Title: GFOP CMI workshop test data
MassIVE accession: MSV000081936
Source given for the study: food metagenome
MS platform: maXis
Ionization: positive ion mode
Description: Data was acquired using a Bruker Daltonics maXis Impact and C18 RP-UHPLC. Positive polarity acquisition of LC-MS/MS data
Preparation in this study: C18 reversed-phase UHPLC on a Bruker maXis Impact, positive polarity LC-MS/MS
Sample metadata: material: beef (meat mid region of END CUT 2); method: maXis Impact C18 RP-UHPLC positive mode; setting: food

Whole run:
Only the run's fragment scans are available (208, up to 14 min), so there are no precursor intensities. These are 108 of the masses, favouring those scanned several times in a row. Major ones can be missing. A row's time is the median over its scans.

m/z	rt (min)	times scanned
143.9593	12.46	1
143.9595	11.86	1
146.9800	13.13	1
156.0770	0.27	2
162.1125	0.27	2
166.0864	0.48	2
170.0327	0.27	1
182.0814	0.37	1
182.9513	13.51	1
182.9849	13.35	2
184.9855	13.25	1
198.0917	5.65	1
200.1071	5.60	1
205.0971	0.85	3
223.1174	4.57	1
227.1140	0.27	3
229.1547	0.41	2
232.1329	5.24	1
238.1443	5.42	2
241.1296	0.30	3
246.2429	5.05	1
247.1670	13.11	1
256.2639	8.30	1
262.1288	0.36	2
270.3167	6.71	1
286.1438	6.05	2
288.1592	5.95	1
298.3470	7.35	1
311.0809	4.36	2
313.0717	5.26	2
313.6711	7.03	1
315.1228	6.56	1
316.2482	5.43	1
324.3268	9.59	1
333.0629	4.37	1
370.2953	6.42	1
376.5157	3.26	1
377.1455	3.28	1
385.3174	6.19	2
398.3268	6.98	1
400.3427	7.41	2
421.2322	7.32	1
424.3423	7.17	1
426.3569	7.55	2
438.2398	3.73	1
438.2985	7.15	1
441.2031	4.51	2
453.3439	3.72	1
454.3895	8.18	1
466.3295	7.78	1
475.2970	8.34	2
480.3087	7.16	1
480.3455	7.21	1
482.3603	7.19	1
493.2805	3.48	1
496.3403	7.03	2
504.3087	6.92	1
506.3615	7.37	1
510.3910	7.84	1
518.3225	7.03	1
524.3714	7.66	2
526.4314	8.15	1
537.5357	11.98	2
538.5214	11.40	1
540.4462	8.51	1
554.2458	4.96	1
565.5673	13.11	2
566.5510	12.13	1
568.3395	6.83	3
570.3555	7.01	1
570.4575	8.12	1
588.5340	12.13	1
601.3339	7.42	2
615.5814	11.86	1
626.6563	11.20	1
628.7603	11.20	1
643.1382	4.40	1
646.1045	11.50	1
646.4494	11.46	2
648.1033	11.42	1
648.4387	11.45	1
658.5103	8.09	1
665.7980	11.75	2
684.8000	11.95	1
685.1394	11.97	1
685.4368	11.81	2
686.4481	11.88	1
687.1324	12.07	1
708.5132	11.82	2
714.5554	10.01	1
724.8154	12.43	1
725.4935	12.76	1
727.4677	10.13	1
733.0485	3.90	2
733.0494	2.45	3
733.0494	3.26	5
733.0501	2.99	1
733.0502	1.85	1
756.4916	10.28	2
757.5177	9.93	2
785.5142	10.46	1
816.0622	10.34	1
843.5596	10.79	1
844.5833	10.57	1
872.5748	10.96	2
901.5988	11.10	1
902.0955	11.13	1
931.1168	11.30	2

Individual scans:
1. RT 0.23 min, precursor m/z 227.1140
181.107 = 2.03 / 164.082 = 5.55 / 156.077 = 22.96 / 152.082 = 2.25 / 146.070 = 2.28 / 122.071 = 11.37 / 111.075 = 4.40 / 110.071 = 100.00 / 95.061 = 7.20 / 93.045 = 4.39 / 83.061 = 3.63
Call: Carnosine, C9H14N4O3, [M+H]+, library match (level 2). SMILES NCCC(O)=NC(Cc1cnc[nH]1)C(=O)O.
Assigned peaks:
- 164.082 C8H10N3O+ loss of CH5NO2
- 156.077 C6H10N3O2+ loss of C3H5NO
- 152.082 C7H10N3O+ loss of C2H5NO2
- 146.070 C8H8N3+
- 122.071 C6H8N3+ loss of C3H7NO3
- 110.071 C5H8N3+ histidine immonium
- 95.061 C5H7N2+ loss of C4H8N2O3
- 93.045 C5H5N2+ loss of C4H10N2O3
- 83.061 C4H7N2+ (*Cc1cnc[nH]1)

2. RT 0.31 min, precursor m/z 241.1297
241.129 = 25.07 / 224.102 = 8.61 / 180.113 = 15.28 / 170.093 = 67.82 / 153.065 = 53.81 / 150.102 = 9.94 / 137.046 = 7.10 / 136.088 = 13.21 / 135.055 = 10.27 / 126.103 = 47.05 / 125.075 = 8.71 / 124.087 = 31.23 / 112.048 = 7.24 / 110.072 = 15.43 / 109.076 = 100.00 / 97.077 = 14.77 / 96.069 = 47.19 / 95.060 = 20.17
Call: Anserine, C10H16N4O3, [M+H]+, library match (level 2). SMILES Cn1cncc1CC(N=C(O)CCN)C(=O)O. (Organic acids and derivatives > Peptidomimetics).
Assigned peaks:
- 241.129 C10H17N4O3+ precursor
- 224.102 C10H14N3O3+ loss of NH3
- 180.113 C9H14N3O+ loss of CH3NO2
- 170.093 C7H12N3O2+ loss of C3H5NO
- 135.055 C7H7N2O+ loss of C3H10N2O2
- 126.103 C6H12N3+ loss of C4H5NO3
- 124.087 C6H10N3+ loss of C4H7NO3
- 109.076 C6H9N2+ loss of C4H8N2O3
- 95.060 C5H7N2+ (*Cc1cncn1C)

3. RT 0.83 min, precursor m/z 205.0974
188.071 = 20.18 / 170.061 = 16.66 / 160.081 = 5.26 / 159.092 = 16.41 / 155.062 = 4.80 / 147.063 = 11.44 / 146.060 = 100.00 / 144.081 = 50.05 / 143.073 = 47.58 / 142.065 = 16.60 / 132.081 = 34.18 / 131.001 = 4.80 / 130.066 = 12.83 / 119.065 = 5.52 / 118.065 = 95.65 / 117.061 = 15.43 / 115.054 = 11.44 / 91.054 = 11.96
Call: [M+H]+ of Tryptophan (C11H12N2O2); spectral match. NC(Cc1c[nH]c2ccccc12)C(=O)O.
Assigned peaks:
- 188.071 C11H10NO2+ loss of NH3
- 170.061 C11H8NO+ loss of H2O + NH3
- 159.092 C10H11N2+ tryptophan immonium
- 146.060 C9H8NO+ loss of C2H5NO
- 144.081 C10H10N+ loss of CH3NO2
- 143.073 C10H9N+•
- 142.065 C10H8N+ loss of CH5NO2
- 132.081 C9H10N+ (*Cc1c[nH]c2ccccc12)
- 118.065 C8H8N+ (*c1c[nH]c2ccccc12)
- 115.054 C9H7+ loss of C2H6N2O2
- 91.054 C7H7+ loss of C4H6N2O2

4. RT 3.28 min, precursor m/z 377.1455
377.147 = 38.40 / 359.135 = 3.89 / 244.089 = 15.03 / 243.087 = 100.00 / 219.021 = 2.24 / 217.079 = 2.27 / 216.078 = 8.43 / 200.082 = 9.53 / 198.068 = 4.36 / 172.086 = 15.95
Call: Riboflavin, C17H20N4O6, [M+H]+, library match (level 2). SMILES Cc1cc2nc3c(=O)[nH]c(=O)nc-3n(CC(O)C(O)C(O)CO)c2cc1C.
Assigned peaks:
- 377.147 C17H21N4O6+ precursor
- 359.135 C17H19N4O5+ loss of H2O
- 200.082 C11H10N3O+ loss of C6H11NO5
- 172.086 C10H10N3+

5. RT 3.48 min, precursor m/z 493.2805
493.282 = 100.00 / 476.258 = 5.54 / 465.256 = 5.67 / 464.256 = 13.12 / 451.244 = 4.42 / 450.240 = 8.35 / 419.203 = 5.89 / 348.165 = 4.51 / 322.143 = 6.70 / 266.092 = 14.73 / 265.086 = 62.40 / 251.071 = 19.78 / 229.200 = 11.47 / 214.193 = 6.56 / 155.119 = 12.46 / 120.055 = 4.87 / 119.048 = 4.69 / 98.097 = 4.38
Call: [M+H]+ of C28H36N4O4; a weak lead is O=C1C2c3cc(ccc3OC2c2ccc(O)cc2)C2CC(O)=NCCCN1CCCCNCCCN2 or something close to it.
Possible structures for C28H36N4O4 [M+H]+ (probability):
- O=C1C2c3cc(ccc3OC2c2ccc(O)cc2)C2CC(O)=NCCCN1CCCCNCCCN2, p=35%
- O=C1CC2NCCCNCCCCN(CCCN1)C(=O)C=Cc1ccc(O)c(c1)Oc1ccc2cc1, p=12%
- O=C1CC2NCCCNCCCCN(CCCN1)C(=O)C1c3c(cccc32)OC1c1ccc(O)cc1, p=11%
- O=C1CC2NCCCCNCCCN(CCCN1)C(=O)C1c3cc2ccc3OC1c1ccc(O)cc1, p=6%
- not listed, p=36%
Assigned peaks:
- 493.282 C28H37N4O4+ precursor
- 464.256 C27H34N3O4+ loss of CH3N
- 450.240 C26H32N3O4+ loss of C2H5N
- 265.086 C17H13O3+
- 251.071 C16H11O3+
- 155.119 C8H15N2O+
- 120.055 C6H6N3+
- 98.097 C6H12N+

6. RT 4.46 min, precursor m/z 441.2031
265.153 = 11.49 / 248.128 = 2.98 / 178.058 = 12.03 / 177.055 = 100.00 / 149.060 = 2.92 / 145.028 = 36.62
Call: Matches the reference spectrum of Diferuloyl putrescine. Formula C24H28N2O6, ion [M+H]+, structure COc1cc(C=CC(=O)NCCCCNC(=O)C=Cc2ccc(O)c(OC)c2)ccc1O. (Phenols).
Assigned peaks:
- 248.128 C14H18NO3+ (*CCCCNC(=O)C=Cc1ccc(O)c(OC)c1)
- 177.055 C10H9O3+ feruloyl acylium
- 149.060 C9H9O2+ (*C=Cc1ccc(O)c(OC)c1)
- 145.028 C9H5O2+

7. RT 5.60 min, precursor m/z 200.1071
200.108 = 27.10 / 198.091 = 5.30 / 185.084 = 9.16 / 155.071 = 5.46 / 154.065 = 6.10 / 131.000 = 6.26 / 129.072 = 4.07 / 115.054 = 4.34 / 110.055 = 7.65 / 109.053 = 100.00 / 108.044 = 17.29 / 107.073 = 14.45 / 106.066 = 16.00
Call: [M+H]+ of C13H13NO; a weak lead is 3-(4-methylanilino)phenol, Cc1ccc(Nc2cccc(O)c2)cc1 or something close to it. Likely class: Benzene and substituted derivatives.
Assigned peaks:
- 200.108 C13H14NO+ precursor
- 154.065 C11H8N+ loss of C2H6O
- 115.054 C9H7+ loss of C4H7NO
- 109.053 C6H7NO+•
- 108.044 C6H6NO+ loss of C7H8
- 107.073 C7H9N+•
- 106.066 C7H8N+ loss of C6H6O

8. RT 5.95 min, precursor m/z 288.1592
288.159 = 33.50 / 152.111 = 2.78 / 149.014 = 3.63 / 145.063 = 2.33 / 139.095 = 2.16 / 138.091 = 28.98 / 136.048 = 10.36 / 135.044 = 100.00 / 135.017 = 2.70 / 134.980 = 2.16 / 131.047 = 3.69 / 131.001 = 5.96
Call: C17H21NO3, seen as [M+H]+. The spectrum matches Piperanine, O=C(C=CCCc1ccc2c(c1)OCO2)N1CCCCC1 (MSI level 2).
Assigned peaks:
- 288.159 C17H22NO3+ precursor
- 138.091 C8H12NO+ (*C=CC(=O)N1CCCCC1)
- 135.044 C8H7O2+ methylenedioxybenzyl or methoxybenzoyl

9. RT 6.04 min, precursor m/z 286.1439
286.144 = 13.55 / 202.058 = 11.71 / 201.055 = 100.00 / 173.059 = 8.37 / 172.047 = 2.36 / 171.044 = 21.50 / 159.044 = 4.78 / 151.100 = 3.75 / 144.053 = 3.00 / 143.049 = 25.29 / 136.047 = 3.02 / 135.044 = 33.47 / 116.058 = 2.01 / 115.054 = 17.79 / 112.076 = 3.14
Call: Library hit: Piperine; C17H19NO3; [M+H]+; C1Oc2ccc(C=CC=CC(=O)N3CCCCC3)cc2O1.
Assigned peaks:
- 286.144 C17H20NO3+ precursor
- 201.055 C12H9O3+ (*C(=O)C=CC=Cc1ccc2c(c1)OCO2)
- 173.059 C11H9O2+ (*C=CC=Cc1ccc2c(c1)OCO2)
- 171.044 C11H7O2+ loss of C6H13NO
- 159.044 C10H7O2+ loss of C7H13NO
- 143.049 C10H7O+ loss of C7H13NO2
- 135.044 C8H7O2+ loss of C9H13NO
- 115.054 C9H7+ loss of C8H13NO3
- 112.076 C6H10NO+ (*C(=O)N1CCCCC1)

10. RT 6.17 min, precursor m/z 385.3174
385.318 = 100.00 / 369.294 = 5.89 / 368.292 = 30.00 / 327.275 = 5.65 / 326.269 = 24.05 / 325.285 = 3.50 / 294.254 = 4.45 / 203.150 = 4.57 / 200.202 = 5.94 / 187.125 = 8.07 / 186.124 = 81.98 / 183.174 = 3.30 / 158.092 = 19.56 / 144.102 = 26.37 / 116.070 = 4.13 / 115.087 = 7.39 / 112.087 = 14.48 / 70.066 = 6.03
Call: [M+H]+ of C20H40N4O3; probably Ethyl lauroyl arginate, CCCCCCCCCCCC(=O)NC(CCCN=C(N)N)C(=O)OCC or a near isomer. Likely class: Carboxylic acids and derivatives.
Assigned peaks:
- 385.318 C20H41N4O3+ precursor
- 368.292 C20H38N3O3+ loss of NH3
- 327.275 C17H35N4O2+ loss of C3H6O
- 326.269 C19H36NO3+ loss of CH5N3
- 325.285 C19H37N2O2+ loss of CH4N2O
- 294.254 C17H32N3O+ loss of C3H9NO2
- 203.150 C8H19N4O2+ loss of C12H22O
- 186.124 C8H16N3O2+ loss of C12H25NO
- 183.174 C12H23O+
- 158.092 C6H12N3O2+
- 144.102 C7H14NO2+
- 116.070 C5H10NO2+
- 115.087 C5H11N2O+
- 112.087 C5H10N3+
- 70.066 C4H8N+

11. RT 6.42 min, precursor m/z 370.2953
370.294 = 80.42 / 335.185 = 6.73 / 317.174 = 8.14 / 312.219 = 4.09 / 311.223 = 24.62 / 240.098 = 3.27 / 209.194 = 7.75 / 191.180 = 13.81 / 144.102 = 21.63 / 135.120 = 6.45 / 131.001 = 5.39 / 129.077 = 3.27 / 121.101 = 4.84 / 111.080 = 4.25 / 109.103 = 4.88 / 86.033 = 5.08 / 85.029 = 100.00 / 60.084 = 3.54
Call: [M+H]+ of CAR 14:1, C21H39NO4 (rule-based lipid annotation).
Assigned peaks:
- 370.294 C21H40NO4+ precursor
- 311.223 C18H31O4+ loss of C3H9N
- 191.180 C14H23+ loss of C7H17NO4
- 144.102 C7H14NO2+
- 121.101 C9H13+
- 111.080 C7H11O+
- 85.029 C4H5O2+

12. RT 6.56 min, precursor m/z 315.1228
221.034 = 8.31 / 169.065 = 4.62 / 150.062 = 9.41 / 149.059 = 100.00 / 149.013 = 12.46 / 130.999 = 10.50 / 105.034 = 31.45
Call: [M+H]+ of C18H18O5, probably Diethylene glycol dibenzoate, O=C(OCCOCCOC(=O)c1ccccc1)c1ccccc1.
Possible structures for C18H18O5 [M+H]+ (probability):
- Diethylene glycol dibenzoate, O=C(OCCOCCOC(=O)c1ccccc1)c1ccccc1, p=83%
- not listed, p=17%
Assigned peaks:
- 169.065 C12H9O+ loss of C6H10O4
- 149.059 C9H9O2+ (*CCOC(=O)c1ccccc1)
- 105.034 C7H5O+ benzoyl

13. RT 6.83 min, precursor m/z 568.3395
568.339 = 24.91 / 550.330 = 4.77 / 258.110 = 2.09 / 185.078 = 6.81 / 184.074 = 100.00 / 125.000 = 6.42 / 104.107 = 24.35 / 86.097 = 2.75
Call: LPC 22:6, C30H50NO7P, [M+H]+; lysophosphatidylcholine by its class-specific fragments.
Assigned peaks:
- 568.339 C30H51NO7P+ precursor
- 550.330 C30H49NO6P+ loss of H2O
- 184.074 C5H15NO4P+
- 125.000 C2H6O4P+
- 104.107 C5H14NO+

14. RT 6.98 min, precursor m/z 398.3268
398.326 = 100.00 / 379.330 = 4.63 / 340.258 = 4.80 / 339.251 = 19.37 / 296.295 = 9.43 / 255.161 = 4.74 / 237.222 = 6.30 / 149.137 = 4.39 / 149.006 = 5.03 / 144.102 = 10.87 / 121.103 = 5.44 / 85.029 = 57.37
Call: [M+H]+ of CAR 16:1, C23H43NO4 (rule-based lipid annotation). Double-bond position and branching are not determined.
Assigned peaks:
- 398.326 C23H44NO4+ precursor
- 296.295 C19H38NO+ loss of C4H6O3
- 237.222 C16H29O+ loss of C7H15NO3
- 144.102 C7H14NO2+
- 85.029 C4H5O2+

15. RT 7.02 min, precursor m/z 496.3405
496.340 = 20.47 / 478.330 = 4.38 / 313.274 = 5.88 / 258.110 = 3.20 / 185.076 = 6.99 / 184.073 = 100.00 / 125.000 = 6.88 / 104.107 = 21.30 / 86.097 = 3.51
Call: lysophosphatidylcholine; LPC 16:0; C24H50NO7P; [M+H]+.
Assigned peaks:
- 496.340 C24H51NO7P+ precursor
- 478.330 C24H49NO6P+ loss of H2O
- 313.274 C19H37O3+ loss of C5H14NO4P
- 184.073 C5H15NO4P+
- 125.000 C2H6O4P+
- 104.107 C5H14NO+

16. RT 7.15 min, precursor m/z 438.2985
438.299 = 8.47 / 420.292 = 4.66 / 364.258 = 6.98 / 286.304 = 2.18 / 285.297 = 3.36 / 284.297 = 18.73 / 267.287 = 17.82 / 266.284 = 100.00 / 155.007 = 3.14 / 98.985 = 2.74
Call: Lipid LPE O-16:1 (C21H44NO6P, [M+H]+), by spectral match. The chain is known only by its carbons and double bonds.
Assigned peaks:
- 438.299 C21H45NO6P+ precursor
- 266.284 C18H36N+ loss of C3H9O6P
- 98.985 H4O4P+

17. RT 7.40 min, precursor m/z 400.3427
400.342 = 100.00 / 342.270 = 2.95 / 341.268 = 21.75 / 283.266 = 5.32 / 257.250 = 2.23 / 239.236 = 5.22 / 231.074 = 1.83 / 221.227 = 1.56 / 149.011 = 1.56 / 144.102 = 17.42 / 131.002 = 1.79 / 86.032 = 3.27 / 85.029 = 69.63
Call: [M+H]+ of CAR 16:0, C23H45NO4 (rule-based lipid annotation). The spectrum gives chain length, not branching or attachment site.
Assigned peaks:
- 400.342 C23H46NO4+ precursor
- 341.268 C20H37O4+ loss of C3H9N
- 239.236 C16H31O+ loss of C7H15NO3
- 144.102 C7H14NO2+
- 85.029 C4H5O2+

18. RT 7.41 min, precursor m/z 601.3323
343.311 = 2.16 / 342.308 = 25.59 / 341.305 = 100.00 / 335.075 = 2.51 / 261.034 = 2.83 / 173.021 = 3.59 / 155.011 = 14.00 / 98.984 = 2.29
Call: Probably LPI 18:0, C27H53O12P, as [M+H]+.
Assigned peaks:
- 341.305 C21H41O3+
- 155.011 C3H8O5P+

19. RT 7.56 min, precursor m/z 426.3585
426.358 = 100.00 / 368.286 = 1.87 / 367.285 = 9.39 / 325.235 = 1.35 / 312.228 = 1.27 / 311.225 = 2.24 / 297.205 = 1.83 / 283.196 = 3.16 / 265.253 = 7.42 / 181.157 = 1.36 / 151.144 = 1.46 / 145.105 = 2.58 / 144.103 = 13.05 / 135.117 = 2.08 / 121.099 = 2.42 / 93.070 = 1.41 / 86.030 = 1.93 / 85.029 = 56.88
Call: acylcarnitine; CAR 18:1; C25H47NO4; [M+H]+.
Assigned peaks:
- 426.358 C25H48NO4+ precursor
- 367.285 C22H39O4+ loss of C3H9N
- 265.253 C18H33O+ loss of C7H15NO3
- 144.103 C7H14NO2+
- 85.029 C4H5O2+

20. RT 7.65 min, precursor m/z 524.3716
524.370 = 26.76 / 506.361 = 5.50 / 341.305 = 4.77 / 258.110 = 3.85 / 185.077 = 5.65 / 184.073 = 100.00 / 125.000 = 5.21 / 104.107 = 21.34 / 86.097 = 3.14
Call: lysophosphatidylcholine; LPC 18:0; C26H54NO7P; [M+H]+.
Assigned peaks:
- 524.370 C26H55NO7P+ precursor
- 506.361 C26H53NO6P+ loss of H2O
- 341.305 C21H41O3+ loss of C5H14NO4P
- 184.073 C5H15NO4P+
- 125.000 C2H6O4P+
- 104.107 C5H14NO+

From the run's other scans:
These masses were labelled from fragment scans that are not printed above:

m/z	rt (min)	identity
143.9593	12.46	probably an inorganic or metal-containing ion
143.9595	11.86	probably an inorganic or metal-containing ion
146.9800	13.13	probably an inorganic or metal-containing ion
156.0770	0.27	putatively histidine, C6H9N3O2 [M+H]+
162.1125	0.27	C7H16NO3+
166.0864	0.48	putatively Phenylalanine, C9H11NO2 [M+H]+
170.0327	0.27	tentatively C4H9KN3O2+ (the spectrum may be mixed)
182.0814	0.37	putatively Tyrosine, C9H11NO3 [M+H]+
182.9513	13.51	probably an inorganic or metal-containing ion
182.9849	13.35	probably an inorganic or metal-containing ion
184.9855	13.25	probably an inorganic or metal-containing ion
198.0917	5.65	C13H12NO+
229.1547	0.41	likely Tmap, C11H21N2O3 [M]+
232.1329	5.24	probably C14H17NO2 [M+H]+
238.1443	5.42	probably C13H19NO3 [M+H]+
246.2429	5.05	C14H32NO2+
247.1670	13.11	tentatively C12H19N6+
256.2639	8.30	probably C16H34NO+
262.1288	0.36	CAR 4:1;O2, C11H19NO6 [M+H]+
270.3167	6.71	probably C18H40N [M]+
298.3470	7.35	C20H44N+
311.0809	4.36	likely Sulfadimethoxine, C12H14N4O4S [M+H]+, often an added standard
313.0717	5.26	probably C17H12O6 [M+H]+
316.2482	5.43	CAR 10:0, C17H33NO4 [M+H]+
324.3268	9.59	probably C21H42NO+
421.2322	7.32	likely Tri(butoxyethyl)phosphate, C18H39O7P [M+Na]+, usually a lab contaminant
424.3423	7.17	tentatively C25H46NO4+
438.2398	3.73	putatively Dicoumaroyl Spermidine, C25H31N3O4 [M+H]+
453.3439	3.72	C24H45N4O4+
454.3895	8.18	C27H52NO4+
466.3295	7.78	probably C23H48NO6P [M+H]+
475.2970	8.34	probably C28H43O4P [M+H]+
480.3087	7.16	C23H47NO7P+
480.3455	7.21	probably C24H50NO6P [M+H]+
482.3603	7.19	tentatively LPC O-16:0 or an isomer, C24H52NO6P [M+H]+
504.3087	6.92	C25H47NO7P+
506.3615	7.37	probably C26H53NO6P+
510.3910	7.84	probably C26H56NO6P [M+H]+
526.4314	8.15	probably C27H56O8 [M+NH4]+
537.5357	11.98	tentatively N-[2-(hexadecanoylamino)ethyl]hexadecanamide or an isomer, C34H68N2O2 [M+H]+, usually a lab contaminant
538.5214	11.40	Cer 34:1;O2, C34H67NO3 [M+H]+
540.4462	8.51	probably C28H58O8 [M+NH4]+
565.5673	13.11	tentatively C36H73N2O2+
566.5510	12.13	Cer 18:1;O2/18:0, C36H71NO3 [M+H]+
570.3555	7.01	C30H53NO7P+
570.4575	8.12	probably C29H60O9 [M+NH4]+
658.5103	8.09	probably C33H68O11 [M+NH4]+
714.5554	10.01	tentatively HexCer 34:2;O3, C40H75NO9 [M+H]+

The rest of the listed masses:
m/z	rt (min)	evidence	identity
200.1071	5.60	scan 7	tentatively 3-(4-methylanilino)phenol or an isomer, C13H13NO [M+H]+
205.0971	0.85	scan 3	putatively Tryptophan, C11H12N2O2 [M+H]+
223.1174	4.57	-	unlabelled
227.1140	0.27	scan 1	putatively Carnosine, C9H14N4O3 [M+H]+
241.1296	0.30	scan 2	putatively Anserine, C10H16N4O3 [M+H]+
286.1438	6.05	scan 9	putatively Piperine, C17H19NO3 [M+H]+
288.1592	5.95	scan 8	putatively Piperanine, C17H21NO3 [M+H]+
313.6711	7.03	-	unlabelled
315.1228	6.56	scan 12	likely Diethylene glycol dibenzoate, C18H18O5 [M+H]+, usually a lab contaminant
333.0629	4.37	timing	probably [M+Na]+ of the molecule that gives 311.0809 (likely Sulfadimethoxine), often an added standard
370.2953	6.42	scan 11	CAR 14:1, C21H39NO4 [M+H]+
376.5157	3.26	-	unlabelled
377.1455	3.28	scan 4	putatively Riboflavin, C17H20N4O6 [M+H]+
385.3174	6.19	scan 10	likely Ethyl lauroyl arginate or an isomer, C20H40N4O3 [M+H]+
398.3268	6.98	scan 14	CAR 16:1, C23H43NO4 [M+H]+
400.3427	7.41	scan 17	CAR 16:0, C23H45NO4 [M+H]+
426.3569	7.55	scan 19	CAR 18:1, C25H47NO4 [M+H]+
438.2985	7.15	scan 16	putatively LPE O-16:1, C21H44NO6P [M+H]+
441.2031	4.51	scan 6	putatively Diferuloyl putrescine, C24H28N2O6 [M+H]+
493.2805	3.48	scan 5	tentatively O=C1C2c3cc(ccc3OC2c2ccc(O)cc2)C2CC(O)=NCCCN1CCCCNCCCN2 or an isomer, C28H36N4O4 [M+H]+
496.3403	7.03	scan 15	LPC 16:0, C24H50NO7P [M+H]+
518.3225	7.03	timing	probably [M+Na]+ of the molecule that gives 496.3403 (LPC 16:0)
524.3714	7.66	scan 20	LPC 18:0, C26H54NO7P [M+H]+
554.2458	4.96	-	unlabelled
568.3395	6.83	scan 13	LPC 22:6, C30H50NO7P [M+H]+
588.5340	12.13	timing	probably [M+Na]+ of the molecule that gives 566.5510 (Cer 18:1;O2/18:0)
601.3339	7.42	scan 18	likely LPI 18:0, C27H53O12P [M+H]+
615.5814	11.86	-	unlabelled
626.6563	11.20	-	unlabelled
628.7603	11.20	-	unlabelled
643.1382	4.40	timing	probably [2M+Na]+ of the molecule that gives 311.0809 (likely Sulfadimethoxine), often an added standard
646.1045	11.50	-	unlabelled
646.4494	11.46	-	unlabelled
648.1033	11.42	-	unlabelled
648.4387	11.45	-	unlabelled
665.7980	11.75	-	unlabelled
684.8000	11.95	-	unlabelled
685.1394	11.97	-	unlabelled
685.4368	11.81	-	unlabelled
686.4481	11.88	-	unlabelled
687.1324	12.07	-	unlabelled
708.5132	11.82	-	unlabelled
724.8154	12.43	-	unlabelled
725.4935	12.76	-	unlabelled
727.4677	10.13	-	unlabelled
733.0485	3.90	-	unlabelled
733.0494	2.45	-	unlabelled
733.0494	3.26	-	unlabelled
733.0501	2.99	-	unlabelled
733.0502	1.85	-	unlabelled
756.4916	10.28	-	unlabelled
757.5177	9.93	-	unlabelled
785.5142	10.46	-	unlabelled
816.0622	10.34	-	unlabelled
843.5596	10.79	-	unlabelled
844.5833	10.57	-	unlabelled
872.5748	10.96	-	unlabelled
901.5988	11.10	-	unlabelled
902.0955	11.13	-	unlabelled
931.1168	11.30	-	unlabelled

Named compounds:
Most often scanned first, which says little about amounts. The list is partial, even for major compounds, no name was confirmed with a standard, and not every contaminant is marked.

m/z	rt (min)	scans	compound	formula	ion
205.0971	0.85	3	putatively Tryptophan	C11H12N2O2	[M+H]+
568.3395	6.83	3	LPC 22:6	C30H50NO7P	[M+H]+
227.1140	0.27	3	putatively Carnosine	C9H14N4O3	[M+H]+
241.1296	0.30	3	putatively Anserine	C10H16N4O3	[M+H]+
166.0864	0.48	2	putatively Phenylalanine	C9H11NO2	[M+H]+
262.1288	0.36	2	CAR 4:1;O2	C11H19NO6	[M+H]+
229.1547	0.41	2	likely Tmap	C11H21N2O3	[M]+
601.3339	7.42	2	likely LPI 18:0	C27H53O12P	[M+H]+
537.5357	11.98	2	tentatively N-[2-(hexadecanoylamino)ethyl]hexadecanamide or an isomer, usually a lab contaminant	C34H68N2O2	[M+H]+
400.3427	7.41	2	CAR 16:0	C23H45NO4	[M+H]+
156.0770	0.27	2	putatively histidine	C6H9N3O2	[M+H]+
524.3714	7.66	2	LPC 18:0	C26H54NO7P	[M+H]+
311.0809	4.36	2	likely Sulfadimethoxine, often an added standard	C12H14N4O4S	[M+H]+
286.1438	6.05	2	putatively Piperine	C17H19NO3	[M+H]+
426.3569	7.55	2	CAR 18:1	C25H47NO4	[M+H]+
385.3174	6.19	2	likely Ethyl lauroyl arginate or an isomer	C20H40N4O3	[M+H]+
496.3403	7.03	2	LPC 16:0	C24H50NO7P	[M+H]+
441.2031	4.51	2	putatively Diferuloyl putrescine	C24H28N2O6	[M+H]+
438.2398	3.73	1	putatively Dicoumaroyl Spermidine	C25H31N3O4	[M+H]+
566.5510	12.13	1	Cer 18:1;O2/18:0	C36H71NO3	[M+H]+
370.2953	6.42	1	CAR 14:1	C21H39NO4	[M+H]+
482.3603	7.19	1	tentatively LPC O-16:0 or an isomer	C24H52NO6P	[M+H]+
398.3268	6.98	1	CAR 16:1	C23H43NO4	[M+H]+
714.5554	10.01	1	tentatively HexCer 34:2;O3	C40H75NO9	[M+H]+
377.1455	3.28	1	putatively Riboflavin	C17H20N4O6	[M+H]+
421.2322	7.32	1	likely Tri(butoxyethyl)phosphate, usually a lab contaminant	C18H39O7P	[M+Na]+
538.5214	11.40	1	Cer 34:1;O2	C34H67NO3	[M+H]+
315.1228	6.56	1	likely Diethylene glycol dibenzoate, usually a lab contaminant	C18H18O5	[M+H]+
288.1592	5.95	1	putatively Piperanine	C17H21NO3	[M+H]+
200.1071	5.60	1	tentatively 3-(4-methylanilino)phenol or an isomer	C13H13NO	[M+H]+
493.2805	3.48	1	tentatively O=C1C2c3cc(ccc3OC2c2ccc(O)cc2)C2CC(O)=NCCCN1CCCCNCCCN2 or an isomer	C28H36N4O4	[M+H]+
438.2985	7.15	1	putatively LPE O-16:1	C21H44NO6P	[M+H]+
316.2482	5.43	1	CAR 10:0	C17H33NO4	[M+H]+
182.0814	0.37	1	putatively Tyrosine	C9H11NO3	[M+H]+